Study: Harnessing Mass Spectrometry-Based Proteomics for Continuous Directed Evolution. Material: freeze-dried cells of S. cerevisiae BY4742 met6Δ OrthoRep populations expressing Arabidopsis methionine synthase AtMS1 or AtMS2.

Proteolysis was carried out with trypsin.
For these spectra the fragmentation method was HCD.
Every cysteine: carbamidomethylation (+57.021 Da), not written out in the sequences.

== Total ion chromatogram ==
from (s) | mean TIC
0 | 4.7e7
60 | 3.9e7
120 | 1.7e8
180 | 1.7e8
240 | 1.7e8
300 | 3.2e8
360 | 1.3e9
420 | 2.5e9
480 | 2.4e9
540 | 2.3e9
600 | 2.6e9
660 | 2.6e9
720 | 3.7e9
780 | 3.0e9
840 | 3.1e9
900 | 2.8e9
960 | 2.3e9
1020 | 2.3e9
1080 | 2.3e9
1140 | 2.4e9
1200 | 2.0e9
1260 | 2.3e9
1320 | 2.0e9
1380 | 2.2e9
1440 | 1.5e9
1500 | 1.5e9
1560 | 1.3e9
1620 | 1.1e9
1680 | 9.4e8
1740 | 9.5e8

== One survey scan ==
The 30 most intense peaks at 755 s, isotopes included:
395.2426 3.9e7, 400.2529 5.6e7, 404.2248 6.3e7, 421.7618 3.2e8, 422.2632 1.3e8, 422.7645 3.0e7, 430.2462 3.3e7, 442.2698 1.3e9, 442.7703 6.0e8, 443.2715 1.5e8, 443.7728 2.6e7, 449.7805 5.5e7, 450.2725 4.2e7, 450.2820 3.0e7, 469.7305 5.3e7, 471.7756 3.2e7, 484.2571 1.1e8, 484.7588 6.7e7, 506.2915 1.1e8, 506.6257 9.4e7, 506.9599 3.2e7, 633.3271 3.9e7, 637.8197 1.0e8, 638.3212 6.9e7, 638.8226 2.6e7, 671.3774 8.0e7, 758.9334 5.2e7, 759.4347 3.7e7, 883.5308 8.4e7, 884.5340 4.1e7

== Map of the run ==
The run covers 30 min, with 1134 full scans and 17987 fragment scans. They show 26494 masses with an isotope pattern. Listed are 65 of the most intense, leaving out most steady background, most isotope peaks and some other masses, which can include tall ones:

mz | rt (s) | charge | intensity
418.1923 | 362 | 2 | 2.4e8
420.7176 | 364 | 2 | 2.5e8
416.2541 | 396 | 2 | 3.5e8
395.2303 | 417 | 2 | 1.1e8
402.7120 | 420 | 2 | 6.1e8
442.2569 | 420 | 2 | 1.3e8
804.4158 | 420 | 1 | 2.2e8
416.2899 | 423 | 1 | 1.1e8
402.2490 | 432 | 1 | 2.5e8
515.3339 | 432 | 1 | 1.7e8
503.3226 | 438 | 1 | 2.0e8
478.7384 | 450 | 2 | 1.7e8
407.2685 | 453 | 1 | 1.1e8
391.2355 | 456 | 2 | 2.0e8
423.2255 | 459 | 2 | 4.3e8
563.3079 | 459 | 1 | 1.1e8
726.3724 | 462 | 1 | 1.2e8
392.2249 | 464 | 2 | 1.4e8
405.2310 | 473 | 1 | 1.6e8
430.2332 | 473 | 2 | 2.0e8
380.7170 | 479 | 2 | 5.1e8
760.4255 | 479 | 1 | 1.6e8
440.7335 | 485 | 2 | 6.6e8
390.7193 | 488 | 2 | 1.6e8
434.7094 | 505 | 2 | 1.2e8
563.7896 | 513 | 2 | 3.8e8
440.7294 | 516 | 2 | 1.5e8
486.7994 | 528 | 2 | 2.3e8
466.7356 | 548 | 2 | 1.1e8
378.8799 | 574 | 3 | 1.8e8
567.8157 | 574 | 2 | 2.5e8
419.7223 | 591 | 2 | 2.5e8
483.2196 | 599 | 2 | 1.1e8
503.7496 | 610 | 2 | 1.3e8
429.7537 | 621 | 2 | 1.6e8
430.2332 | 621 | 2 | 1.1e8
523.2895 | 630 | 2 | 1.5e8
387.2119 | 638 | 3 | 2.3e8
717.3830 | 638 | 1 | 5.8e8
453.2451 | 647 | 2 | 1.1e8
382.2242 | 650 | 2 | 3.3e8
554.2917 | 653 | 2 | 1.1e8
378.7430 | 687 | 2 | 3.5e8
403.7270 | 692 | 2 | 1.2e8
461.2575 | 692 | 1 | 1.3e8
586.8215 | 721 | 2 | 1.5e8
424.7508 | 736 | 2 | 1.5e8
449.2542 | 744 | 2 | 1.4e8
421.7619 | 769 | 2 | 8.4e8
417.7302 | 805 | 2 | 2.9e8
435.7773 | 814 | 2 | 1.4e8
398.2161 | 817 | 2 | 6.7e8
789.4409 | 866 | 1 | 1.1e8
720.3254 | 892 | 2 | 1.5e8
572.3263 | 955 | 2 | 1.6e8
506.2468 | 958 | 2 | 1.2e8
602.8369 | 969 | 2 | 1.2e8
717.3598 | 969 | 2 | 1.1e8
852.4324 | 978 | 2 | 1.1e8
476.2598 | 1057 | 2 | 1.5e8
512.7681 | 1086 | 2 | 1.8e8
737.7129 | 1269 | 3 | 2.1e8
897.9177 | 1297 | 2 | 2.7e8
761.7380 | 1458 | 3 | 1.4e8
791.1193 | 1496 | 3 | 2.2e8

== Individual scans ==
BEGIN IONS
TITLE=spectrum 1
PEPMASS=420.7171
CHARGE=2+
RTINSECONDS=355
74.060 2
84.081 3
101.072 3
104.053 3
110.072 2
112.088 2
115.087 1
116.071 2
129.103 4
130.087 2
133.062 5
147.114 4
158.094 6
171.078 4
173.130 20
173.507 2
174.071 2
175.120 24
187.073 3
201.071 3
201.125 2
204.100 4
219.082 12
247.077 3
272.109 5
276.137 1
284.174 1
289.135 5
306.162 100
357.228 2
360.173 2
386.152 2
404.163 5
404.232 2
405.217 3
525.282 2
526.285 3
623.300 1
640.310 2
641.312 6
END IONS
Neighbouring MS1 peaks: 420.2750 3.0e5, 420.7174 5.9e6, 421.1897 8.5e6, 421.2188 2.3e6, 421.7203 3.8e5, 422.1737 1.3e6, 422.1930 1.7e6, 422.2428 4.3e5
Annotated peaks: 74.060: a(1); 84.081: immonium K-NH3; 110.072: immonium H; 129.103: y(1)-H2O; 130.087: y(1)-NH3; 147.114: y(1); 173.130: a(2); 201.125: b(2); 284.174: y(2); 525.282: y(5); 640.310: y(6)
Proposed peptide: TVDGPSHK (confidence 0.90)
Protein: Glyceraldehyde-3-phosphate dehydrogenase 3 (TDH3, P00359) (or a close relative)

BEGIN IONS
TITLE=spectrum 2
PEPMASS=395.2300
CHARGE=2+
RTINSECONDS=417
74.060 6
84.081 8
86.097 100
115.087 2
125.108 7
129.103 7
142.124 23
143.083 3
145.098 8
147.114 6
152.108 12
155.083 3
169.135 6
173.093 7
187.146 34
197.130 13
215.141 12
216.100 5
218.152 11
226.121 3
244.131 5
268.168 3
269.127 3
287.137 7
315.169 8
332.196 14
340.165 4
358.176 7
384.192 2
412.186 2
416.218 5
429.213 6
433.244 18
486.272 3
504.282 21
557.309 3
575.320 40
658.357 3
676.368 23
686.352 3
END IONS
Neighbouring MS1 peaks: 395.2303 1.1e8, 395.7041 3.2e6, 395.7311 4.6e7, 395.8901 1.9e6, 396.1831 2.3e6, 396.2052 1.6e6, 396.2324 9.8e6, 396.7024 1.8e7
Annotated peaks: 74.060: immonium T; 84.081: immonium K-NH3; 86.097: immonium L/I; 115.087: int AA-CO; 129.103: y(1)-H2O; 143.083: int AA; 145.098: int TA-CO; 147.114: y(1); 155.083: int TA-H2O; 173.093: int TA; 187.146: a(2); 197.130: b(2)-H2O; 215.141: b(2); 216.100: int TN; 218.152: y(2); 244.131: y(5)-NH3^2; 268.168: b(3)-H2O; 269.127: int ATN-H2O; 287.137: int ATN; 315.169: y(3)-NH3; 332.196: y(3); 358.176: int AATN; 416.218: y(4)-NH3; 433.244: y(4); 486.272: y(5)-H2O; 504.282: y(5); 557.309: y(6)-H2O; 575.320: y(6); 658.357: y(7)-H2O; 676.368: y(7)
Proposed peptide: LTAATNAK (confidence 0.99)
Protein: Pyruvate decarboxylase isozyme 1 (PDC1, P06169) (or a close relative)

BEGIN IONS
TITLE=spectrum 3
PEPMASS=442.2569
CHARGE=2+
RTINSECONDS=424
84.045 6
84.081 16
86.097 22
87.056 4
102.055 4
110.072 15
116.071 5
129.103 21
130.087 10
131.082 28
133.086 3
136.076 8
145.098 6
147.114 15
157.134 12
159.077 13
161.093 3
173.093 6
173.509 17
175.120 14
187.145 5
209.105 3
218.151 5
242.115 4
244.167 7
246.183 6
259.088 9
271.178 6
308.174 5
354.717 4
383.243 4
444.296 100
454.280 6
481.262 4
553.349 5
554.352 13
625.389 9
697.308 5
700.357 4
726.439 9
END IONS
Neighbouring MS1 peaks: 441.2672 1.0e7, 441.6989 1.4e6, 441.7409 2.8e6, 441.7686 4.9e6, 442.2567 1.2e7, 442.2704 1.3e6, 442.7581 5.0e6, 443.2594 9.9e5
Annotated peaks: 84.081: immonium K-NH3; 110.072: immonium H; 129.103: y(1)-H2O; 130.087: y(1)-NH3; 131.082: a(2); 147.114: y(1); 159.077: b(2); 242.115: b(3)-H2O; 246.183: y(2); 308.174: int VAH; 383.243: y(3); 454.280: y(4); 553.349: y(5)
Proposed peptide: SATAVAHVK (confidence 0.99)
Protein: Small ribosomal subunit protein uS9A (RPS16A, P0CX51)

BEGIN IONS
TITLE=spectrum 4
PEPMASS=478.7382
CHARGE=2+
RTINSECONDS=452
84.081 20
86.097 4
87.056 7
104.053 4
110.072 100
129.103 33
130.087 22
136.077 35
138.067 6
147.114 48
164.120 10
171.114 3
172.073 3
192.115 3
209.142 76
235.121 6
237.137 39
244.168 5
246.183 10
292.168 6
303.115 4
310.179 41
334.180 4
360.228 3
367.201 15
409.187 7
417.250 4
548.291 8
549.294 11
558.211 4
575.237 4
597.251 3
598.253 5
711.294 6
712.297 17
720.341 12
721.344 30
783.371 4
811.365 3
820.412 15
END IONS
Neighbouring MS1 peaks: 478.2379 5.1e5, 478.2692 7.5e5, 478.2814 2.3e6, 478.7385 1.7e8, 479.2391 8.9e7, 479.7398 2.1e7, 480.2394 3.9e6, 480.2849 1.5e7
Annotated peaks: 84.081: immonium K-NH3; 87.056: immonium N; 104.053: immonium M; 110.072: immonium H; 129.103: y(1)-H2O; 130.087: y(1)-NH3; 147.114: y(1); 172.073: int GN; 209.142: a(2); 237.137: b(2); 246.183: y(2); 303.115: int MGN; 360.228: y(3); 409.187: b(4); 417.250: y(4); 548.291: y(5); 597.251: b(6); 711.294: b(7); 720.341: y(7)
Proposed peptide: HVGDMGNVK (confidence 0.99)
Protein: Superoxide dismutase [Cu-Zn] (SOD1, P00445)

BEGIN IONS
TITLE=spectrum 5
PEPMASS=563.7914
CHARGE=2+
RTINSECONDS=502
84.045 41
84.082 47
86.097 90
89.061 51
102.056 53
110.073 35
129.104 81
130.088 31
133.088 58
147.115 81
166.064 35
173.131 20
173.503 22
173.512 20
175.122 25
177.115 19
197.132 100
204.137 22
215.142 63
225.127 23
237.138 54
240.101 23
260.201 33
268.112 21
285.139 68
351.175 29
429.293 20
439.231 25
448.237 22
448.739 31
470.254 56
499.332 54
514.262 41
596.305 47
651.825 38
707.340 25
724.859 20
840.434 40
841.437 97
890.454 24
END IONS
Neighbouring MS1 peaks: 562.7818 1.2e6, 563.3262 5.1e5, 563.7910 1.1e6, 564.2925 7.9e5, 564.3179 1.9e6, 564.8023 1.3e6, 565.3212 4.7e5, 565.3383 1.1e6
Annotated peaks: 84.045: immonium Q-NH3; 84.082: immonium K-NH3; 86.097: immonium L/I; 110.073: immonium H; 129.104: y(1)-H2O; 130.088: y(1)-NH3; 147.115: y(1); 204.137: y(2); 237.138: b(2); 514.262: y(9)^2; 890.454: y(8)
Proposed peptide: VHQQIADMGK (confidence 0.90)
Protein: Sulfite reductase [NADPH] subunit beta (MET5, P47169)

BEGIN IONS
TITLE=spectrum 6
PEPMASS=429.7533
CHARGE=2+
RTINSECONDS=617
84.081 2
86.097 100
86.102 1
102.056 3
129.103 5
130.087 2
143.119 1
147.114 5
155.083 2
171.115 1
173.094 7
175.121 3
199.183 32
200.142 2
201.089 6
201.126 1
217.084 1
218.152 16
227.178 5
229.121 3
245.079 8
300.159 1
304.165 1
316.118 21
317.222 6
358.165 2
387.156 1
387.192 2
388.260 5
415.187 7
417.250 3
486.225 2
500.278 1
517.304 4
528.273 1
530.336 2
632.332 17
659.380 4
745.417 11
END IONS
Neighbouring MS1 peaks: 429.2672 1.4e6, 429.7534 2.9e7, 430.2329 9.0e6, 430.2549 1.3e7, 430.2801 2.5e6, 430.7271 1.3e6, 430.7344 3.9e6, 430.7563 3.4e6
Annotated peaks: 84.081: immonium K-NH3; 86.097: immonium L/I; 102.056: immonium E; 129.103: y(1)-H2O; 130.087: y(1)-NH3; 143.119: int AV-CO; 147.114: y(1); 171.115: int AV; 173.094: int EA-CO; 199.183: a(2); 200.142: y(2)-H2O; 201.089: int EA; 201.126: y(2)-NH3; 217.084: int DE-CO; 218.152: y(2); 227.178: b(2); 229.121: int LD; 245.079: int DE; 300.159: int EAV; 316.118: int DEA; 317.222: y(3); 358.165: int LDE; 388.260: y(4); 415.187: int DEAV; 500.278: y(5)-NH3; 517.304: y(5); 632.332: y(6); 745.417: y(7)
Proposed peptide: ILDEAVAK (confidence 0.99)
Protein: Adenosylhomocysteinase (SAH1, P39954)

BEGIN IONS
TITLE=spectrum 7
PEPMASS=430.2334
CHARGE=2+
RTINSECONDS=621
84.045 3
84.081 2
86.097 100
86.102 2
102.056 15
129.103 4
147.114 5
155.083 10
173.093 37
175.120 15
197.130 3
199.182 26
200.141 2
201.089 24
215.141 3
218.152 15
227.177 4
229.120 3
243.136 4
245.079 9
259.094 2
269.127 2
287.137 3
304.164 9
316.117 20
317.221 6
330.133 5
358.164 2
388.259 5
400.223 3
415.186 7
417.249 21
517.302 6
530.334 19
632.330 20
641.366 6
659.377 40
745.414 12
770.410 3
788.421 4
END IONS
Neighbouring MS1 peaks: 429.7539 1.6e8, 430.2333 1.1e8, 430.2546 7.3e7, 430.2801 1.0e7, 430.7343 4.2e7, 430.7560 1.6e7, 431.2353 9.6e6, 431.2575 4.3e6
Annotated peaks: 84.045: immonium E-H2O; 86.097: immonium L/I; 102.056: immonium E; 173.093: a(2); 175.120: y(1); 201.089: b(2); 215.141: int EI-CO; 243.136: int EI; 259.094: int EE; 287.137: y(2)-NH3; 304.164: y(2); 330.133: b(3); 400.223: y(3)-NH3; 417.249: y(3); 530.334: y(4); 641.366: y(5)-H2O; 659.377: y(5); 770.410: y(6)-H2O; 788.421: y(6)
Proposed peptide: AEEILER (confidence 0.99)
Protein: Large ribosomal subunit protein uL5A (RPL11A, P0C0W9) (or a close relative)
Further peaks fit a co-eluting peptide: ILDEAVAK [z=2] - 147.114: y(1); 218.152: y(2); 227.177: b(2); 317.221: y(3); 388.259: y(4); 517.302: y(5); 632.330: y(6); 745.414: y(7)

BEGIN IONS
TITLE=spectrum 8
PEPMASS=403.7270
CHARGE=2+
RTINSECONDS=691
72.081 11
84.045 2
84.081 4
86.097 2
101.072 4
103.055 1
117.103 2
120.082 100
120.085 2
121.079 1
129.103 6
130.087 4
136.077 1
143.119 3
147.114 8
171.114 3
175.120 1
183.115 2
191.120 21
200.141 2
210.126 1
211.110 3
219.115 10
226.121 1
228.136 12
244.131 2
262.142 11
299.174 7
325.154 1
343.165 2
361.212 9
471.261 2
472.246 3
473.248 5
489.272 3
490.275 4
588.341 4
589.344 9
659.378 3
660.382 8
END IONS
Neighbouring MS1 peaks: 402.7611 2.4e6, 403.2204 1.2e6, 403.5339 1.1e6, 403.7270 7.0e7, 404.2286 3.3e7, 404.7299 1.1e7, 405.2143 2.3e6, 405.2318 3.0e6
Annotated peaks: 72.081: immonium V; 84.045: immonium Q-NH3; 84.081: immonium K-NH3; 101.072: immonium Q; 120.082: immonium F; 129.103: y(1)-H2O; 130.087: y(1)-NH3; 143.119: int AV-CO; 147.114: y(1); 171.114: int AV; 191.120: a(2); 200.141: int VQ-CO; 219.115: b(2); 228.136: int VQ; 244.131: y(2)-H2O; 262.142: y(2); 299.174: int AVQ; 343.165: int QVD; 361.212: y(3); 471.261: y(4)-H2O; 472.246: y(4)-NH3; 489.272: y(4); 588.341: y(5); 659.378: y(6)
Proposed peptide: FAVQVDK (confidence 0.99)
Protein: Large ribosomal subunit protein uL24B (RPL26B, P53221) (or a close relative)

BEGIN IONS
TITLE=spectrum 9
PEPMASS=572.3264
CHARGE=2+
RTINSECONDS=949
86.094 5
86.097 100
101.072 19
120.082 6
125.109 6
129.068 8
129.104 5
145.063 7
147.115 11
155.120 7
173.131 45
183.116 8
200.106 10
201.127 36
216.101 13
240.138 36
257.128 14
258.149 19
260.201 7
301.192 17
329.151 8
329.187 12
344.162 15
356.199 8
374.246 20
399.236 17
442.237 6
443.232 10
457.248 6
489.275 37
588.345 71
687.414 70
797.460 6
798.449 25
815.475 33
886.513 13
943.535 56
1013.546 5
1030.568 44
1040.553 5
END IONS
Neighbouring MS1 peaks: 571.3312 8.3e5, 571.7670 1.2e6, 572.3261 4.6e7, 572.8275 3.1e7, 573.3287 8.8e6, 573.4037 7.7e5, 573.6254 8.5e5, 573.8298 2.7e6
Annotated peaks: 86.097: immonium L/I; 101.072: immonium Q; 129.068: int GA; 129.104: y(1)-H2O; 145.063: int SG; 147.115: y(1); 173.131: a(2); 183.116: b(2)-H2O; 200.106: int AQ; 201.127: b(2); 216.101: int SGA; 240.138: b(3)-H2O; 257.128: int GAQ; 258.149: b(3); 260.201: y(2); 301.192: a(4); 329.151: int VDN; 329.187: b(4); 344.162: int SGAQ; 356.199: int GAQV; 374.246: y(3); 399.236: y(7)-H2O^2; 442.237: int QVVD; 457.248: b(5); 489.275: y(4); 588.345: y(5); 687.414: y(6); 797.460: y(7)-H2O; 798.449: y(7)-NH3; 815.475: y(7); 886.513: y(8); 943.535: y(9); 1013.546: y(10)-NH3; 1030.568: y(10)
Proposed peptide: LSGAQVVDNLK (confidence 0.99)
Protein: Homocysteine/cysteine synthase (MET17, P06106)

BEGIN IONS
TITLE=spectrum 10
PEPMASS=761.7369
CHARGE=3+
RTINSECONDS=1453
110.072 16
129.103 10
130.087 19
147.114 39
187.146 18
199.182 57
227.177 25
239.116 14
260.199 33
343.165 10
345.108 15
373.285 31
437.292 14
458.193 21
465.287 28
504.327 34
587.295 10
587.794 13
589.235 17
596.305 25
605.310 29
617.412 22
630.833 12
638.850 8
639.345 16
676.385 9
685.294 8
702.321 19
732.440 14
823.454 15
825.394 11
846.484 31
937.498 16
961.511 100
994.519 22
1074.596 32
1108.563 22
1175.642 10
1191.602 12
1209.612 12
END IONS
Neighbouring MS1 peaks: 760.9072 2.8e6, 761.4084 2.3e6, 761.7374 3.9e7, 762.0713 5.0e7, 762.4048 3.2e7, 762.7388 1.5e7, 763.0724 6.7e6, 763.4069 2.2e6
Annotated peaks: 110.072: immonium H; 129.103: y(1)-H2O; 130.087: y(1)-NH3; 147.114: y(1); 187.146: y(3)^2; 199.182: a(2); 227.177: b(2); 239.116: int TH; 260.199: y(2); 343.165: int LDN; 345.108: int DND; 373.285: y(3); 437.292: a(4); 458.193: int LDND; 465.287: b(4); 504.327: y(4); 596.305: b(11)-H2O^2; 605.310: b(11)^2; 617.412: y(5); 676.385: b(6); 732.440: y(6); 823.454: b(7); 825.394: b(15)-NH3^2; 846.484: y(7); 937.498: b(8); 961.511: y(8); 994.519: b(9); 1074.596: y(9); 1108.563: b(10); 1175.642: y(10); 1191.602: b(11)-H2O; 1209.612: b(11)
Proposed peptide: IITHPNFNGNTLDNDIMLIK (confidence 0.99)
Protein: Trypsin (P00761, Sus scrofa), a common contaminant

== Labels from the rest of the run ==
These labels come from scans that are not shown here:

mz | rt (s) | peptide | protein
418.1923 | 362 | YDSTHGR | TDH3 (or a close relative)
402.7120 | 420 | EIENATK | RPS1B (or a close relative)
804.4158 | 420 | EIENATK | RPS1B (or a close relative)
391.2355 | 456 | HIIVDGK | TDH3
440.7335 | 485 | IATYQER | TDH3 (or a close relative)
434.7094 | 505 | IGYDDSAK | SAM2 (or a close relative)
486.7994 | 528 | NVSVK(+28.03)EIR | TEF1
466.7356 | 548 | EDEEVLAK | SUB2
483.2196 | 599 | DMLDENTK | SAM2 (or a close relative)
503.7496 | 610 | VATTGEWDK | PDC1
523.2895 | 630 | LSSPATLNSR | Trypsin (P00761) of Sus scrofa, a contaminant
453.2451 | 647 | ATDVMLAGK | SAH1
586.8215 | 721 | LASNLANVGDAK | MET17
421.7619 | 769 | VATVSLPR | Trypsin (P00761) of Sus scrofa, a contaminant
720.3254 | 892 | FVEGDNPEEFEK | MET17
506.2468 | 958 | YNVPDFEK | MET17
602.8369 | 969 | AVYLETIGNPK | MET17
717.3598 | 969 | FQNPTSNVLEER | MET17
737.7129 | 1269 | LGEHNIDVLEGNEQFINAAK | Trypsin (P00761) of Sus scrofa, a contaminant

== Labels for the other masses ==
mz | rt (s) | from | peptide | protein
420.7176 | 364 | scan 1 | TVDGPSHK | TDH3 (or a close relative)
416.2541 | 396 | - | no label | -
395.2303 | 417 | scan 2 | LTAATNAK | PDC1 (or a close relative)
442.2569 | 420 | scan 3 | SATAVAHVK | RPS16A
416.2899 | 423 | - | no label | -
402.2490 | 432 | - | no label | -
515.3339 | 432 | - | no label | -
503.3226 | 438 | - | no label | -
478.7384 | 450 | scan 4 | HVGDMGNVK | SOD1
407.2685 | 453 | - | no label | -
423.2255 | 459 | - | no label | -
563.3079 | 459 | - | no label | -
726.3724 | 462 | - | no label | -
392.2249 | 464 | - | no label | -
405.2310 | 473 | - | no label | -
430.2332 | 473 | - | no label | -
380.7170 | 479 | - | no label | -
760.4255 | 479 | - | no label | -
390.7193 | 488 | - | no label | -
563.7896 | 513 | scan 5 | VHQQIADMGK | MET5
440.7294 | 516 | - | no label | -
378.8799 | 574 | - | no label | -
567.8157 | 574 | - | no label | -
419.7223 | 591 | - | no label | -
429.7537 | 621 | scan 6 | ILDEAVAK | SAH1
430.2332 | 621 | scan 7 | AEEILER | RPL11A (or a close relative)
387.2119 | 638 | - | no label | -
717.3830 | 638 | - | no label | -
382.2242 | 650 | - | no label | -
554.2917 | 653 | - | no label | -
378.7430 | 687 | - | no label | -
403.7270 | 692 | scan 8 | FAVQVDK | RPL26B (or a close relative)
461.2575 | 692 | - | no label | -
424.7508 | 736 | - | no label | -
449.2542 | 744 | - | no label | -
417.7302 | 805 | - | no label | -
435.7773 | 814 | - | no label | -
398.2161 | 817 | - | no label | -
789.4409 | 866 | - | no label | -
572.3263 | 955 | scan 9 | LSGAQVVDNLK | MET17
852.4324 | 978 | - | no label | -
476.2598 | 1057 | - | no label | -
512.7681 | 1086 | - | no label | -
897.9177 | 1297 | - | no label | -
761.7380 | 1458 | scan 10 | IITHPNFNGNTLDNDIMLIK | Trypsin (P00761) of Sus scrofa, a contaminant
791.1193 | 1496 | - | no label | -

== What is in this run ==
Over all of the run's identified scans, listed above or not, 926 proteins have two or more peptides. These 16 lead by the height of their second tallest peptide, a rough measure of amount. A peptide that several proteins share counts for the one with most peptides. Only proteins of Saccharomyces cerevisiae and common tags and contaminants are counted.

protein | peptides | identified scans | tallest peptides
Glyceraldehyde-3-phosphate dehydrogenase 3 (TDH3, P00359) | 45 | 103 | 1.3e9 7.7e8 6.6e8
Peroxiredoxin AHP1 (AHP1, P38013) | 23 | 48 | 8.1e8 4.6e8 1.6e8
Elongation factor 1-alpha (TEF1, P02994) | 27 | 58 | 6.5e8 3.6e8 2.9e8
Pyruvate decarboxylase isozyme 1 (PDC1, P06169) | 42 | 98 | 4.6e8 3.4e8 2.7e8
Enolase 2 (ENO2, P00925) | 25 | 79 | 3.1e8 2.5e8 1.8e8
Pyruvate kinase 1 (CDC19, P00549) | 48 | 81 | 2.5e8 2.2e8 1.8e8
Trypsin (P00761, Sus scrofa), a common contaminant | 11 | 22 | 8.4e8 2.1e8 1.5e8
Alcohol dehydrogenase 1 (ADH1, P00330) | 23 | 64 | 3.1e8 2.0e8 1.7e8
Phosphoglycerate mutase 1 (GPM1, P00950) | 20 | 37 | 2.1e8 2.0e8 1.9e8
Triosephosphate isomerase (TPI1, P00942) | 18 | 33 | 2.4e8 1.8e8 1.8e8
Phosphoglycerate kinase (PGK1, P00560) | 32 | 63 | 2.0e8 1.7e8 1.5e8
Superoxide dismutase [Cu-Zn] (SOD1, P00445) | 10 | 19 | 1.7e8 1.7e8 1.2e8
S-adenosylmethionine synthase 2 (SAM2, P19358) | 38 | 71 | 2.5e8 1.6e8 1.2e8
Homocysteine/cysteine synthase (MET17, P06106) | 28 | 55 | 1.6e8 1.5e8 1.5e8
Enolase 1 (ENO1, P00924) | 17 | 37 | 1.4e8 1.3e8 8.6e7
Fructose-bisphosphate aldolase (FBA1, P14540) | 21 | 55 | 2.1e8 1.2e8 9.7e7

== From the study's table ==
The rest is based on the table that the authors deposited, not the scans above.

## Whole-cell proteome of Saccharomyces cerevisiae met6Δ OrthoRep populations expressing Arabidopsis methionine synthases (1 to 445 of 1335)

Baker's yeast lacking its own methionine synthase gene (MET6) was given the OrthoRep continuous-evolution system, in which an error-prone polymerase copies a cytoplasmic plasmid that carries the target gene, here Arabidopsis methionine synthase AtMS1 or AtMS2. Populations were sampled before and after serial passaging in methionine-free medium containing selenomethionine, which selects for efficient methionine synthesis. Dried whole cells were extracted with SDS and analysed by label-free shotgun proteomics.

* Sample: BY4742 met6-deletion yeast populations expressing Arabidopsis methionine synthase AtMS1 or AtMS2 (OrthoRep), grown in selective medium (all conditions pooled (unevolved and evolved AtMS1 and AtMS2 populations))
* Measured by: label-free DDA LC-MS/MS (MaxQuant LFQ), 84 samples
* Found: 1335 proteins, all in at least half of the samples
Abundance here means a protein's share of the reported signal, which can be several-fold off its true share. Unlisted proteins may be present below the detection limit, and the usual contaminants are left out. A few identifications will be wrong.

* TDH3 – Glyceraldehyde-3-phosphate dehydrogenase 3; 4.6%
* TEF1 – Elongation factor 1-alpha; 2.8%
* ADH1 – Alcohol dehydrogenase 1; 2.4%
* PDC1 – Pyruvate decarboxylase isozyme 1; 2.3%
* AHP1 – Peroxiredoxin AHP1; 1.8%
* ENO2 – Enolase 2; 1.7%
* RPS1B – Small ribosomal subunit protein eS1B; 1.4%
* GPM1 – Phosphoglycerate mutase 1; 1.3%
* FBA1 – Fructose-bisphosphate aldolase; 1.2%
* CDC19 – Pyruvate kinase 1; 1.1%
* RPS15 – Small ribosomal subunit protein uS19; 1.1%
* PGK1 – Phosphoglycerate kinase; 1%
* TPI1 – Triosephosphate isomerase; 0.98%
* RPL25 – Large ribosomal subunit protein uL23; 0.9%
* RPL11B/RPL11A – Large ribosomal subunit protein uL5B; 0.89%
* RPL17B – Large ribosomal subunit protein uL22B; 0.8%
* RPS3 – Small ribosomal subunit protein uS3; 0.79%
* RPS14B – Small ribosomal subunit protein uS11B; 0.78%
* MET6 – 5-methyltetrahydropteroyltriglutamate--homocysteine methyltransferase; 0.77%
* RPL33A – Large ribosomal subunit protein eL33A; 0.75%
* RPS20 – Small ribosomal subunit protein uS10; 0.73%
* MET17 – Homocysteine/cysteine synthase; 0.72%
* RPS16B/RPS16A – Small ribosomal subunit protein uS9B; 0.7%
* RPL26B – Large ribosomal subunit protein uL24B; 0.69%
* RPS8B/RPS8A – Small ribosomal subunit protein eS8B; 0.68%
* RPS22B/RPS22A – Small ribosomal subunit protein uS8B; 0.65%
* RPS18B/RPS18A – Small ribosomal subunit protein uS13B; 0.63%
* RPL20B/RPL20A – Large ribosomal subunit protein eL20B; 0.63%
* RPL31A – Large ribosomal subunit protein eL31A; 0.62%
* RPS26A – Small ribosomal subunit protein eS26A; 0.59%
* SAM2 – S-adenosylmethionine synthase 2; 0.58%
* RPL9A – Large ribosomal subunit protein uL6A; 0.58%
* RPS7A – Small ribosomal subunit protein eS7A; 0.58%
* RPL23B/RPL23A – Large ribosomal subunit protein uL14B; 0.58%
* RPL8B – Large ribosomal subunit protein eL8B; 0.56%
* RPL2B/RPL2A – Large ribosomal subunit protein uL2B; 0.56%
* RPL6B – Large ribosomal subunit protein eL6B; 0.55%
* RPS12 – Small ribosomal subunit protein eS12; 0.55%
* RPL34A/RPL34B – Large ribosomal subunit protein eL34A; 0.54%
* HYP2 – Eukaryotic translation initiation factor 5A-1; 0.54%
* ENO1 – Enolase 1; 0.54%
* RPL4A – Large ribosomal subunit protein uL4A; 0.54%
* ILV5 – Ketol-acid reductoisomerase, mitochondrial; 0.53%
* RPS27B/RPS27A – Small ribosomal subunit protein eS27B; 0.52%
* RPL16A – Large ribosomal subunit protein uL13A; 0.5%
* RPL13B/RPL13A – Large ribosomal subunit protein eL13B; 0.49%
* RPS9B – Small ribosomal subunit protein uS4B; 0.49%
* RPS17B/RPS17A – Small ribosomal subunit protein eS17B; 0.49%
* RPL21A – Large ribosomal subunit protein eL21A; 0.48%
* RPL36B – Large ribosomal subunit protein eL36B; 0.48%
* RPL30 – Large ribosomal subunit protein eL30; 0.47%
* RPL35B/RPL35A – Large ribosomal subunit protein uL29B; 0.46%
* RPS13 – Small ribosomal subunit protein uS15; 0.45%
* RPL14A – Large ribosomal subunit protein eL14A; 0.44%
* RPS4B/RPS4A – Small ribosomal subunit protein eS4B; 0.43%
* ASC1 – Small ribosomal subunit protein RACK1; 0.43%
* RPL18B/RPL18A – Large ribosomal subunit protein eL18B; 0.43%
* SSA2 – Heat shock protein SSA2; 0.43%
* RPL24A – Large ribosomal subunit protein eL24A; 0.42%
* RPS7B – Small ribosomal subunit protein eS7B; 0.42%
* RPL12B/RPL12A – Large ribosomal subunit protein uL11B; 0.41%
* RPP0 – Large ribosomal subunit protein uL10; 0.41%
* SAH1 – Adenosylhomocysteinase; 0.39%
* RPS6B/RPS6A – Small ribosomal subunit protein eS6B; 0.39%
* RPL1B/RPL1A – Large ribosomal subunit protein uL1B; 0.39%
* RPS24B/RPS24A – Small ribosomal subunit protein eS24B; 0.38%
* RPL28 – Large ribosomal subunit protein uL15; 0.37%
* RPL7A – Large ribosomal subunit protein uL30A; 0.37%
* TDH1 – Glyceraldehyde-3-phosphate dehydrogenase 1; 0.37%
* RPL38 – Large ribosomal subunit protein eL38; 0.37%
* BMH1 – Protein BMH1; 0.36%
* STM1 – Suppressor protein STM1; 0.35%
* TIF1 – ATP-dependent RNA helicase eIF4A; 0.35%
* HSC82 – ATP-dependent molecular chaperone HSC82; 0.35%
* ACT1 – Actin; 0.35%
* RPL32 – Large ribosomal subunit protein eL32; 0.34%
* SSB2 – Ribosome-associated molecular chaperone SSB2; 0.34%
* RPS11B/RPS11A – Small ribosomal subunit protein uS17B; 0.34%
* PMA1 – Plasma membrane ATPase 1; 0.33%
* RPS25A/RPS25B – Small ribosomal subunit protein eS25A; 0.33%
* EFT1 – Elongation factor 2; 0.33%
* SHM2 – Serine hydroxymethyltransferase, cytosolic; 0.32%
* GPP1 – Glycerol-1-phosphate phosphohydrolase 1; 0.32%
* SOD1 – Superoxide dismutase [Cu-Zn]; 0.31%
* RPS31 – Ubiquitin-ribosomal protein eS31 fusion protein; 0.31%
* POR1 – Non-selective voltage-gated ion channel 1; 0.31%
* RPL3 – Large ribosomal subunit protein uL3; 0.3%
* RPL19B/RPL19A – Large ribosomal subunit protein eL19; 0.3%
* CDS1 – Phosphatidate cytidylyltransferase; 0.29%, found in 70 of 84
* TDH2 – Glyceraldehyde-3-phosphate dehydrogenase 2; 0.29%
* RPL15A – Large ribosomal subunit protein eL15A; 0.29%
* TSA1 – Peroxiredoxin TSA1; 0.28%
* HTB2 – Histone H2B.2; 0.28%
* RPS2 – Small ribosomal subunit protein uS5; 0.27%
* YEF3 – Elongation factor 3A; 0.27%
* HHF1 – Histone H4; 0.26%
* RPL5 – Large ribosomal subunit protein uL18; 0.26%
* HOM6 – Homoserine dehydrogenase; 0.26%
* RPS10A – Small ribosomal subunit protein eS10A; 0.26%
* RPL10 – Large ribosomal subunit protein uL16; 0.25%
* RPS28A/RPS28B – Small ribosomal subunit protein eS28A; 0.25%
* HOM2 – Aspartate-semialdehyde dehydrogenase; 0.25%
* BGL2 – Glucan 1,3-beta-glucosidase; 0.25%
* ARF1 – ADP-ribosylation factor 1; 0.24%
* PSA1 – Mannose-1-phosphate guanyltransferase; 0.24%
* PMT2 – Dolichyl-phosphate-mannose--protein mannosyltransferase 2; 0.24%
* SUB2 – ATP-dependent RNA helicase SUB2; 0.23%
* RPS0B/RPS0A – Small ribosomal subunit protein uS2B; 0.23%
* RPL27B/RPL27A – Large ribosomal subunit protein eL27B; 0.23%
* IPP1 – Inorganic pyrophosphatase; 0.23%
* PGI1 – Glucose-6-phosphate isomerase; 0.22%
* CPR1 – Peptidyl-prolyl cis-trans isomerase; 0.22%
* RPS5 – Small ribosomal subunit protein uS7; 0.22%
* COF1 – Cofilin; 0.2%
* RPS19B/RPS19A – Small ribosomal subunit protein eS19B; 0.2%
* PET9 – ADP,ATP carrier protein 2; 0.2%
* GSP1 – GTP-binding nuclear protein GSP1/CNR1; 0.19%
* BAT1 – Branched-chain-amino-acid aminotransferase, mitochondrial; 0.19%
* CLU1 – Clustered mitochondria protein 1; 0.19%
* HTA2/HTA1 – Histone H2A.2; 0.19%
* RPS23B/RPS23A – Small ribosomal subunit protein uS12B; 0.19%
* RPS21B – Small ribosomal subunit protein eS21B; 0.19%
* RPL16B – Large ribosomal subunit protein uL13B; 0.18%
* GDH1 – NADP-specific glutamate dehydrogenase 1; 0.18%
* RPL26A – Large ribosomal subunit protein uL24A; 0.18%, found in 76 of 84
* RPS1A – Small ribosomal subunit protein eS1A; 0.17%
* HHT1 – Histone H3; 0.17%
* ALD6 – Magnesium-activated aldehyde dehydrogenase, cytosolic; 0.16%
* RPL22A – Large ribosomal subunit protein eL22A; 0.16%
* ARG1 – Argininosuccinate synthase; 0.16%
* LEU1 – 3-isopropylmalate dehydratase; 0.15%
* PNC1 – Nicotinamidase; 0.15%
* SSE1 – Heat shock protein homolog SSE1; 0.15%
* SSA1 – Heat shock protein SSA1; 0.14%
* TY1B-PR1/TY1B-JR2/TY1B-ER2/… – Transposon Ty1-PR1 Gag-Pol polyprotein; 0.14%
* RPS30B/RPS30A – Small ribosomal subunit protein eS30B; 0.14%
* ADO1 – Adenosine kinase; 0.14%
* CYS3 – Cystathionine gamma-lyase; 0.14%
* SSB1 – Ribosome-associated molecular chaperone SSB1; 0.14%
* GLR1 – Glutathione reductase; 0.14%
* ARO4 – Phospho-2-dehydro-3-deoxyheptonate aldolase, tyrosine-inhibited; 0.14%
* HXK2 – Hexokinase-2; 0.14%
* ADE6 – Phosphoribosylformylglycinamidine synthase; 0.14%
* VAC8 – Vacuolar protein 8; 0.13%
* ATP1 – ATP synthase subunit alpha, mitochondrial; 0.13%
* RPL42B/RPL42A – Large ribosomal subunit protein eL42B; 0.13%, found in 82 of 84
* ATP2 – ATP synthase subunit beta, mitochondrial; 0.13%
* TEF4 – Elongation factor 1-gamma 2; 0.13%
* RPL6A – Large ribosomal subunit protein eL6A; 0.12%
* TAL1 – Transaldolase; 0.12%
* RPS29B – Small ribosomal subunit protein uS14B; 0.12%
* RPL43B/RPL43A – Large ribosomal subunit protein eL43B; 0.12%
* TRX1 – Thioredoxin-1; 0.11%
* RPP2A – Large ribosomal subunit protein P2A; 0.11%
* RPL39 – Large ribosomal subunit protein eL39; 0.11%
* NEW1 – [NU+] prion formation protein 1; 0.11%
* MMF1 – Protein MMF1, mitochondrial; 0.11%
* GND1 – 6-phosphogluconate dehydrogenase, decarboxylating 1; 0.11%
* HIS1 – ATP phosphoribosyltransferase; 0.11%
* TSL1 – Trehalose synthase complex regulatory subunit TSL1; 0.11%, found in 83 of 84
* SSC1 – Import motor subunit, mitochondrial; 0.11%
* SES1 – Serine--tRNA ligase, cytoplasmic; 0.11%
* TMA19 – Translationally-controlled tumor protein homolog; 0.1%
* ARG4 – Argininosuccinate lyase; 0.1%
* VPS21 – Vacuolar protein sorting-associated protein 21; 0.1%
* HIS3 – Imidazoleglycerol-phosphate dehydratase; 0.1%
* SAM1 – S-adenosylmethionine synthase 1; 0.1%
* MET14 – Adenylyl-sulfate kinase; 0.1%
* CPA2 – Carbamoyl phosphate synthase arginine-specific large chain; 0.099%
* HSP12 – 12 kDa heat shock protein; 0.099%
* AAC1 – ADP,ATP carrier protein 1; 0.099%
* RPL8A – Large ribosomal subunit protein eL8A; 0.098%
* FAS1 – Fatty acid synthase subunit beta; 0.098%
* URA2 – Multifunctional protein URA2; 0.096%
* ADE3 – C-1-tetrahydrofolate synthase, cytoplasmic; 0.093%
* MET3 – Sulfate adenylyltransferase; 0.093%
* LYS21 – Homocitrate synthase, mitochondrial; 0.092%
* TKL1 – Transketolase 1; 0.091%
* GGC1 – Mitochondrial GTP/GDP carrier protein 1; 0.091%
* RPP2B – Large ribosomal subunit protein P2B; 0.091%
* ZPR1 – Zinc finger chaperone ZPR1; 0.089%
* HXK1 – Hexokinase-1; 0.089%
* DPS1 – Aspartate--tRNA ligase, cytoplasmic; 0.088%
* GPD1 – Glycerol-3-phosphate dehydrogenase [NAD(+)] 1; 0.087%
* ARO8 – Aromatic/aminoadipate aminotransferase 1; 0.087%
* SPE3 – Spermidine synthase SPE3; 0.085%
* EGD1 – Nascent polypeptide-associated complex subunit beta-1; 0.085%
* VMA1 – V-type proton ATPase catalytic subunit A; 0.085%
* URA1 – Dihydroorotate dehydrogenase (fumarate); 0.085%
* FAS2 – Fatty acid synthase subunit alpha; 0.083%
* RPS29A – Small ribosomal subunit protein uS14A; 0.082%
* EFB1 – Elongation factor 1-beta; 0.082%
* VMA2 – V-type proton ATPase subunit B; 0.082%
* TRR1 – Thioredoxin reductase 1; 0.082%
* SSS1 – Protein transport protein SSS1; 0.082%
* PST2 – Protoplast secreted protein 2; 0.082%
* ILV3 – Dihydroxy-acid dehydratase, mitochondrial; 0.081%
* PDB1 – Pyruvate dehydrogenase E1 component subunit beta, mitochondrial; 0.081%
* GFA1 – Glutamine--fructose-6-phosphate aminotransferase [isomerizing]; 0.081%
* PFK1 – ATP-dependent 6-phosphofructokinase subunit alpha; 0.079%
* HSP60 – Heat shock protein 60, mitochondrial; 0.079%
* REE1 – Regulation of enolase protein 1; 0.079%
* BCP1 – Protein BCP1; 0.079%
* HIS4 – Histidine biosynthesis trifunctional protein; 0.079%
* PRO2 – Gamma-glutamyl phosphate reductase; 0.079%
* PIL1 – Sphingolipid long chain base-responsive protein PIL1; 0.079%
* ZEO1 – Protein ZEO1; 0.078%
* ERG13 – Hydroxymethylglutaryl-CoA synthase; 0.078%
* RPL24B – Large ribosomal subunit protein eL24B; 0.078%, found in 83 of 84
* SEC21 – Coatomer subunit gamma; 0.077%
* MET7 – Folylpolyglutamate synthase; 0.077%, found in 83 of 84
* ASN1 – Asparagine synthetase [glutamine-hydrolyzing] 1; 0.077%
* GLK1 – Glucokinase-1; 0.076%
* ILV2 – Acetolactate synthase catalytic subunit, mitochondrial; 0.076%
* ARC1 – tRNA-aminoacylation cofactor ARC1; 0.075%
* YPT1 – GTP-binding protein YPT1; 0.074%
* SHM1 – Serine hydroxymethyltransferase, mitochondrial; 0.074%
* GLN1 – Glutamine synthetase; 0.073%
* PCM1 – Phosphoacetylglucosamine mutase; 0.073%
* HSP26 – Heat shock protein 26; 0.07%
* IDP1 – Isocitrate dehydrogenase [NADP], mitochondrial; 0.07%
* YDR341C – Arginine--tRNA ligase, cytoplasmic; 0.07%
* RIB4 – 6,7-dimethyl-8-ribityllumazine synthase; 0.07%
* ASN2 – Asparagine synthetase [glutamine-hydrolyzing] 2; 0.07%
* SER33 – D-3-phosphoglycerate dehydrogenase 2; 0.069%
* FPR1 – FK506-binding protein 1; 0.069%
* RPL9B – Large ribosomal subunit protein uL6B; 0.068%
* POL2 – DNA polymerase epsilon catalytic subunit A; 0.067%, found in 61 of 84
* MRH1 – Protein MRH1; 0.067%
* MIR1 – Mitochondrial phosphate carrier protein; 0.067%
* MBF1 – Multiprotein-bridging factor 1; 0.067%
* RPL37A – Large ribosomal subunit protein eL37A; 0.066%
* SSZ1 – Ribosome-associated complex subunit SSZ1; 0.065%
* RNR4 – Ribonucleoside-diphosphate reductase small chain 2; 0.065%
* RPL36A – Large ribosomal subunit protein eL36A; 0.065%, found in 83 of 84
* SMB1 – Small nuclear ribonucleoprotein-associated protein B; 0.065%, found in 82 of 84
* ADE17 – Bifunctional purine biosynthesis protein ADE17; 0.065%
* OLA1 – Obg-like ATPase 1; 0.065%
* TRX2 – Thioredoxin-2; 0.064%
* PFK2 – ATP-dependent 6-phosphofructokinase subunit beta; 0.064%
* ERG20 – Farnesyl pyrophosphate synthase; 0.063%
* DED1 – ATP-dependent RNA helicase DED1; 0.063%
* DPM1 – Dolichol-phosphate mannosyltransferase; 0.063%
* ADE12 – Adenylosuccinate synthetase; 0.063%
* PAB1 – Polyadenylate-binding protein, cytoplasmic and nuclear; 0.063%
* HSP150/PIR1 – Cell wall mannoprotein HSP150; 0.063%, found in 77 of 84
* SEC53 – Phosphomannomutase; 0.063%
* TRP5 – Tryptophan synthase; 0.062%
* LEU4 – 2-isopropylmalate synthase; 0.062%
* QCR2 – Cytochrome b-c1 complex subunit 2, mitochondrial; 0.062%
* HRI1 – Protein HRI1; 0.061%
* PRM15 – Phosphoribomutase; 0.061%, found in 69 of 84
* TIF11 – Eukaryotic translation initiation factor 1A; 0.061%
* BNA5 – Kynureninase; 0.061%, found in 78 of 84
* TIF6 – Eukaryotic translation initiation factor 6; 0.061%
* IMD3 – Inosine-5'-monophosphate dehydrogenase 3; 0.06%
* ACS2 – Acetyl-coenzyme A synthetase 2; 0.06%
* DED81 – Asparagine--tRNA ligase, cytoplasmic; 0.06%
* YRA1 – RNA annealing protein YRA1; 0.059%
* YMR226C – NADP-dependent 3-hydroxy acid dehydrogenase; 0.059%
* CYS4 – Cystathionine beta-synthase; 0.059%
* KAR2 – Endoplasmic reticulum chaperone BiP; 0.058%
* EGD2 – Nascent polypeptide-associated complex subunit alpha; 0.058%
* THR4 – Threonine synthase; 0.057%
* YNK1 – Nucleoside diphosphate kinase; 0.057%
* HOM3 – Aspartokinase; 0.057%
* ACC1 – Acetyl-CoA carboxylase; 0.057%
* YNL134C – Uncharacterized protein YNL134C; 0.057%
* KRS1 – Lysine--tRNA ligase, cytoplasmic; 0.057%
* ECM33 – Cell wall protein ECM33; 0.056%
* FUR1 – Uracil phosphoribosyltransferase; 0.056%
* ILV6 – Acetolactate synthase small subunit, mitochondrial; 0.056%
* YDJ1 – Mitochondrial protein import protein MAS5; 0.056%
* LEU2 – 3-isopropylmalate dehydrogenase; 0.056%
* ARG7 – Arginine biosynthesis bifunctional protein ArgJ, mitochondrial; 0.056%
* PFY1 – Profilin; 0.056%
* RNR2 – Ribonucleoside-diphosphate reductase small chain 1; 0.055%
* SUI2 – Eukaryotic translation initiation factor 2 subunit alpha; 0.055%
* RPL37B – Large ribosomal subunit protein eL37B; 0.055%
* RTN1 – Reticulon-like protein 1; 0.055%
* UGP1 – UTP--glucose-1-phosphate uridylyltransferase; 0.055%
* ARO1 – Pentafunctional AROM polypeptide; 0.055%
* NOP1 – rRNA 2'-O-methyltransferase fibrillarin; 0.054%
* SNZ1 – Pyridoxal 5'-phosphate synthase subunit SNZ1; 0.054%
* SBA1 – Co-chaperone protein SBA1; 0.054%
* AAT2 – Aspartate aminotransferase, cytoplasmic; 0.054%
* YKT6 – Synaptobrevin homolog YKT6; 0.054%
* SER1 – Phosphoserine aminotransferase; 0.054%
* CDC48 – Cell division control protein 48; 0.054%
* MET5 – Sulfite reductase [NADPH] subunit beta; 0.054%
* HSP104 – Heat shock protein 104; 0.053%
* SEC4 – Ras-related protein SEC4; 0.053%
* HSP82 – ATP-dependent molecular chaperone HSP82; 0.053%
* PRI1 – DNA primase small subunit; 0.053%, found in 83 of 84
* APE3 – Aminopeptidase Y; 0.052%
* CDC60 – Leucine--tRNA ligase, cytoplasmic; 0.052%
* GUS1 – Glutamate--tRNA ligase, cytoplasmic; 0.052%
* MET10 – Sulfite reductase [NADPH] flavoprotein component; 0.051%
* YLR179C – Uncharacterized protein YLR179C; 0.051%
* GRS1 – Glycine--tRNA ligase 1, mitochondrial; 0.051%
* DLD3 – D-2-hydroxyglutarate--pyruvate transhydrogenase DLD3; 0.051%
* PYC2 – Pyruvate carboxylase 2; 0.051%
* LYS20 – Homocitrate synthase, cytosolic isozyme; 0.05%, found in 80 of 84
* ARG5,6 – Protein ARG5,6, mitochondrial; 0.05%
* ZUO1 – Zuotin; 0.05%
* ADH3 – Alcohol dehydrogenase 3, mitochondrial; 0.05%
* WTM1 – Transcriptional modulator WTM1; 0.05%
* ALD4 – Potassium-activated aldehyde dehydrogenase, mitochondrial; 0.05%
* GUK1 – Guanylate kinase; 0.049%
* ARO3 – Phospho-2-dehydro-3-deoxyheptonate aldolase, phenylalanine-inhibited; 0.049%
* TPS1 – Alpha,alpha-trehalose-phosphate synthase [UDP-forming] 56 kDa subunit; 0.049%
* RPL4B – Large ribosomal subunit protein uL4B; 0.049%
* URA8 – CTP synthase 2; 0.048%
* ERG10 – Acetyl-CoA acetyltransferase; 0.048%
* YDL124W – NADPH-dependent alpha-keto amide reductase; 0.048%
* ARB1 – ABC transporter ATP-binding protein ARB1; 0.048%
* UBC4 – Ubiquitin-conjugating enzyme E2 4; 0.048%, found in 80 of 84
* FAA1 – Long-chain-fatty-acid--CoA ligase 1; 0.048%
* PDA1 – Pyruvate dehydrogenase E1 component subunit alpha, mitochondrial; 0.047%
* LYS12 – Homoisocitrate dehydrogenase, mitochondrial; 0.047%
* YCP4 – Flavoprotein-like protein YCP4; 0.047%
* LSP1 – Sphingolipid long chain base-responsive protein LSP1; 0.047%
* SRP40 – Suppressor protein SRP40; 0.047%
* YHR020W – Putative proline--tRNA ligase YHR020W; 0.046%
* RPN6 – 26S proteasome regulatory subunit RPN6; 0.046%
* ZWF1 – Glucose-6-phosphate 1-dehydrogenase; 0.046%
* RPN9 – 26S proteasome regulatory subunit RPN9; 0.046%
* MET13 – Methylenetetrahydrofolate reductase 2; 0.046%
* YRB1 – Ran-specific GTPase-activating protein 1; 0.045%
* TIF3 – Eukaryotic translation initiation factor 4B; 0.044%
* NSR1 – Nuclear localization sequence-binding protein; 0.044%
* HIS5 – Histidinol-phosphate aminotransferase; 0.044%
* SEC14 – SEC14 cytosolic factor; 0.043%
* STF2 – ATPase-stabilizing factor 15 kDa protein; 0.043%
* ARO2 – Chorismate synthase ARO2; 0.043%
* PHO11 – Acid phosphatase PHO11; 0.043%
* IDH2 – Isocitrate dehydrogenase [NAD] subunit 2, mitochondrial; 0.043%
* TUF1 – Elongation factor Tu, mitochondrial; 0.042%
* ADK1 – Adenylate kinase; 0.042%
* SEC13 – Protein transport protein SEC13; 0.042%
* TUB2 – Tubulin beta chain; 0.042%
* ALA1 – Alanine--tRNA ligase, mitochondrial; 0.041%
* EMC1 – ER membrane protein complex subunit 1; 0.041%
* DOP1 – Protein DOP1; 0.041%, found in 79 of 84
* PEP4 – Saccharopepsin; 0.041%
* YMR099C – Glucose-6-phosphate 1-epimerase; 0.041%
* CAM1 – Elongation factor 1-gamma 1; 0.041%
* OAC1 – Mitochondrial oxaloacetate transport protein; 0.04%
* PRB1 – Cerevisin; 0.04%
* SUI3 – Eukaryotic translation initiation factor 2 subunit beta; 0.04%
* NDE1 – External NADH-ubiquinone oxidoreductase 1, mitochondrial; 0.04%
* RHO1 – GTP-binding protein RHO1; 0.04%
* GUA1 – GMP synthase [glutamine-hydrolyzing]; 0.04%
* ADE57 – Bifunctional purine biosynthetic protein ADE5,7; 0.04%
* VAS1 – Valine--tRNA ligase, mitochondrial; 0.04%
* SCL1 – Proteasome subunit alpha type-1; 0.039%
* PDX3 – Pyridoxamine 5'-phosphate oxidase; 0.039%
* LYS1 – Saccharopine dehydrogenase [NAD(+), L-lysine-forming]; 0.039%
* PGM2 – Phosphoglucomutase 2; 0.039%
* SUI1 – Eukaryotic translation initiation factor eIF-1; 0.039%
* SAR1 – Small COPII coat GTPase SAR1; 0.039%
* GBP2 – Serine/arginine (SR)-type shuttling mRNA binding protein GBP2; 0.038%, found in 79 of 84
* OYE2 – NADPH dehydrogenase 2; 0.038%
* HMF1 – Protein HMF1; 0.038%
* BNA1 – 3-hydroxyanthranilate 3,4-dioxygenase; 0.037%
* EXG1 – Glucan 1,3-beta-glucosidase I/II; 0.037%
* TMA7 – Translation machinery-associated protein 7; 0.037%
* SUP45 – Eukaryotic peptide chain release factor subunit 1; 0.037%
* SBP1 – Single-stranded nucleic acid-binding protein; 0.036%
* HIS7 – Imidazole glycerol phosphate synthase hisHF; 0.036%
* ARA1 – D-arabinose dehydrogenase [NAD(P)+] heavy chain; 0.036%
* ADH6 – NADP-dependent alcohol dehydrogenase 6; 0.036%
* ERG6 – Sterol 24-C-methyltransferase ERG6; 0.036%
* THS1 – Threonine--tRNA ligase, cytoplasmic; 0.036%
* CBF5 – H/ACA ribonucleoprotein complex subunit CBF5; 0.036%
* ALD5 – Aldehyde dehydrogenase 5, mitochondrial; 0.036%
* CDC3 – Cell division control protein 3; 0.035%
* YPT31 – GTP-binding protein YPT31/YPT8; 0.035%
* YHB1 – Flavohemoprotein; 0.035%, found in 82 of 84
* CPR6 – Peptidyl-prolyl cis-trans isomerase CPR6; 0.034%
* VMA4 – V-type proton ATPase subunit E; 0.034%
* BMH2 – Protein BMH2; 0.034%
* ILV1 – Threonine dehydratase, mitochondrial; 0.034%
* LPD1 – Dihydrolipoyl dehydrogenase, mitochondrial; 0.034%
* BNA3 – Probable kynurenine--oxoglutarate transaminase BNA3; 0.034%
* TKL2 – Transketolase 2; 0.034%, found in 82 of 84
* NOP56 – Nucleolar protein 56; 0.034%
* GPP2 – Glycerol-1-phosphate phosphohydrolase 2; 0.034%
* FPR3 – Peptidyl-prolyl cis-trans isomerase; 0.034%
* COR1 – Cytochrome b-c1 complex subunit 1, mitochondrial; 0.034%
* ABF2 – ARS-binding factor 2, mitochondrial; 0.034%
* GLY1 – Low specificity L-threonine aldolase; 0.033%
* PAA1 – Polyamine N-acetyltransferase 1; 0.033%
* SEC24 – Protein transport protein SEC24; 0.033%
* YGP1 – Protein YGP1; 0.033%, found in 81 of 84
* TRP2 – Anthranilate synthase component 1; 0.033%
* PRE5 – Proteasome subunit alpha type-6; 0.033%
* ABP1 – Actin-binding protein; 0.033%, found in 83 of 84
* LYS9 – Saccharopine dehydrogenase [NADP(+), L-glutamate-forming]; 0.032%
* DUG1 – Cys-Gly metallodipeptidase DUG1; 0.032%
* LAT1 – Dihydrolipoyllysine-residue acetyltransferase component of pyruvate dehydrogenase complex, mitochondrial; 0.032%
* DAK1 – Dihydroxyacetone kinase 1; 0.031%
* PDI1 – Protein disulfide-isomerase; 0.031%
* NOP58 – Nucleolar protein 58; 0.031%
* SEC18 – Vesicular-fusion protein SEC18; 0.031%
* PUB1 – Nuclear and cytoplasmic polyadenylated RNA-binding protein PUB1; 0.031%
* PRE6 – Proteasome subunit alpha type-4; 0.031%, found in 83 of 84
* GCV1 – Aminomethyltransferase, mitochondrial; 0.031%
* PRE8 – Proteasome subunit alpha type-2; 0.031%
* CPR3 – Peptidyl-prolyl cis-trans isomerase C, mitochondrial; 0.031%
* PRE2 – Proteasome subunit beta type-5; 0.031%
* BFR1 – Nuclear segregation protein BFR1; 0.031%
* ERG2 – C-8 sterol isomerase ERG2; 0.031%
* RPL29 – Large ribosomal subunit protein eL29; 0.031%
* AHA1 – Hsp90 co-chaperone AHA1; 0.031%
* RPG1 – Eukaryotic translation initiation factor 3 subunit A; 0.03%
* GLC7 – Serine/threonine-protein phosphatase PP1-2; 0.03%
* PBI2 – Protease B inhibitor 2; 0.03%
* CIT1 – Citrate synthase, mitochondrial; 0.03%
* TCP1 – T-complex protein 1 subunit alpha; 0.03%
* GVP36 – Protein GVP36; 0.03%
* GET3 – ATPase GET3; 0.03%
* HTS1 – Histidine--tRNA ligase, mitochondrial; 0.03%
* URA5 – Orotate phosphoribosyltransferase 1; 0.03%
* LSC1 – Succinate--CoA ligase [ADP-forming] subunit alpha, mitochondrial; 0.03%
* ADE13 – Adenylosuccinate lyase; 0.03%
* NPL3 – Serine/arginine (SR)-type shuttling mRNA binding protein NPL3; 0.029%
* TYS1 – Tyrosine--tRNA ligase, cytoplasmic; 0.029%
* SEC28 – Coatomer subunit epsilon; 0.029%
* PRE1 – Proteasome subunit beta type-4; 0.029%
* MCR1 – NADH-cytochrome b5 reductase 2; 0.029%
* ATP5 – ATP synthase subunit 5, mitochondrial; 0.029%
* YPT7 – Ypt/Rab-type GTPase YPT7; 0.029%
* SAC6 – Fimbrin; 0.029%
* CCT3 – T-complex protein 1 subunit gamma; 0.029%
* TRP3 – Multifunctional tryptophan biosynthesis protein; 0.029%
* MET22 – 3'(2'),5'-bisphosphate nucleotidase; 0.028%
* RPT6 – 26S proteasome regulatory subunit 8 homolog; 0.028%
* PRE4 – Proteasome subunit beta type-7; 0.028%
* AIM17 – Probable oxidoreductase AIM17; 0.028%
* GLN4 – Glutamine--tRNA ligase; 0.028%
* ADE2 – Phosphoribosylaminoimidazole carboxylase; 0.028%
* THR1 – Homoserine kinase; 0.028%
* GCD11 – Eukaryotic translation initiation factor 2 subunit gamma; 0.027%
* GRE3 – NADPH-dependent aldose reductase GRE3; 0.027%

The list is led by glycolytic enzymes, translation elongation factor 1-alpha and many ribosomal proteins, as expected for yeast growing on glucose. The native methionine synthase MET6 ranks high even though the strain was built from a met6 deletion, which the study attributes to chromosomal DNA carried over during protoplast fusion. Other sulfur-amino-acid enzymes, MET17 and S-adenosylmethionine synthase SAM2, also rank highly. Values are each protein's share of total measured intensity, not absolute amounts. The 84 samples are repeat measurements of a smaller number of evolved and unevolved populations.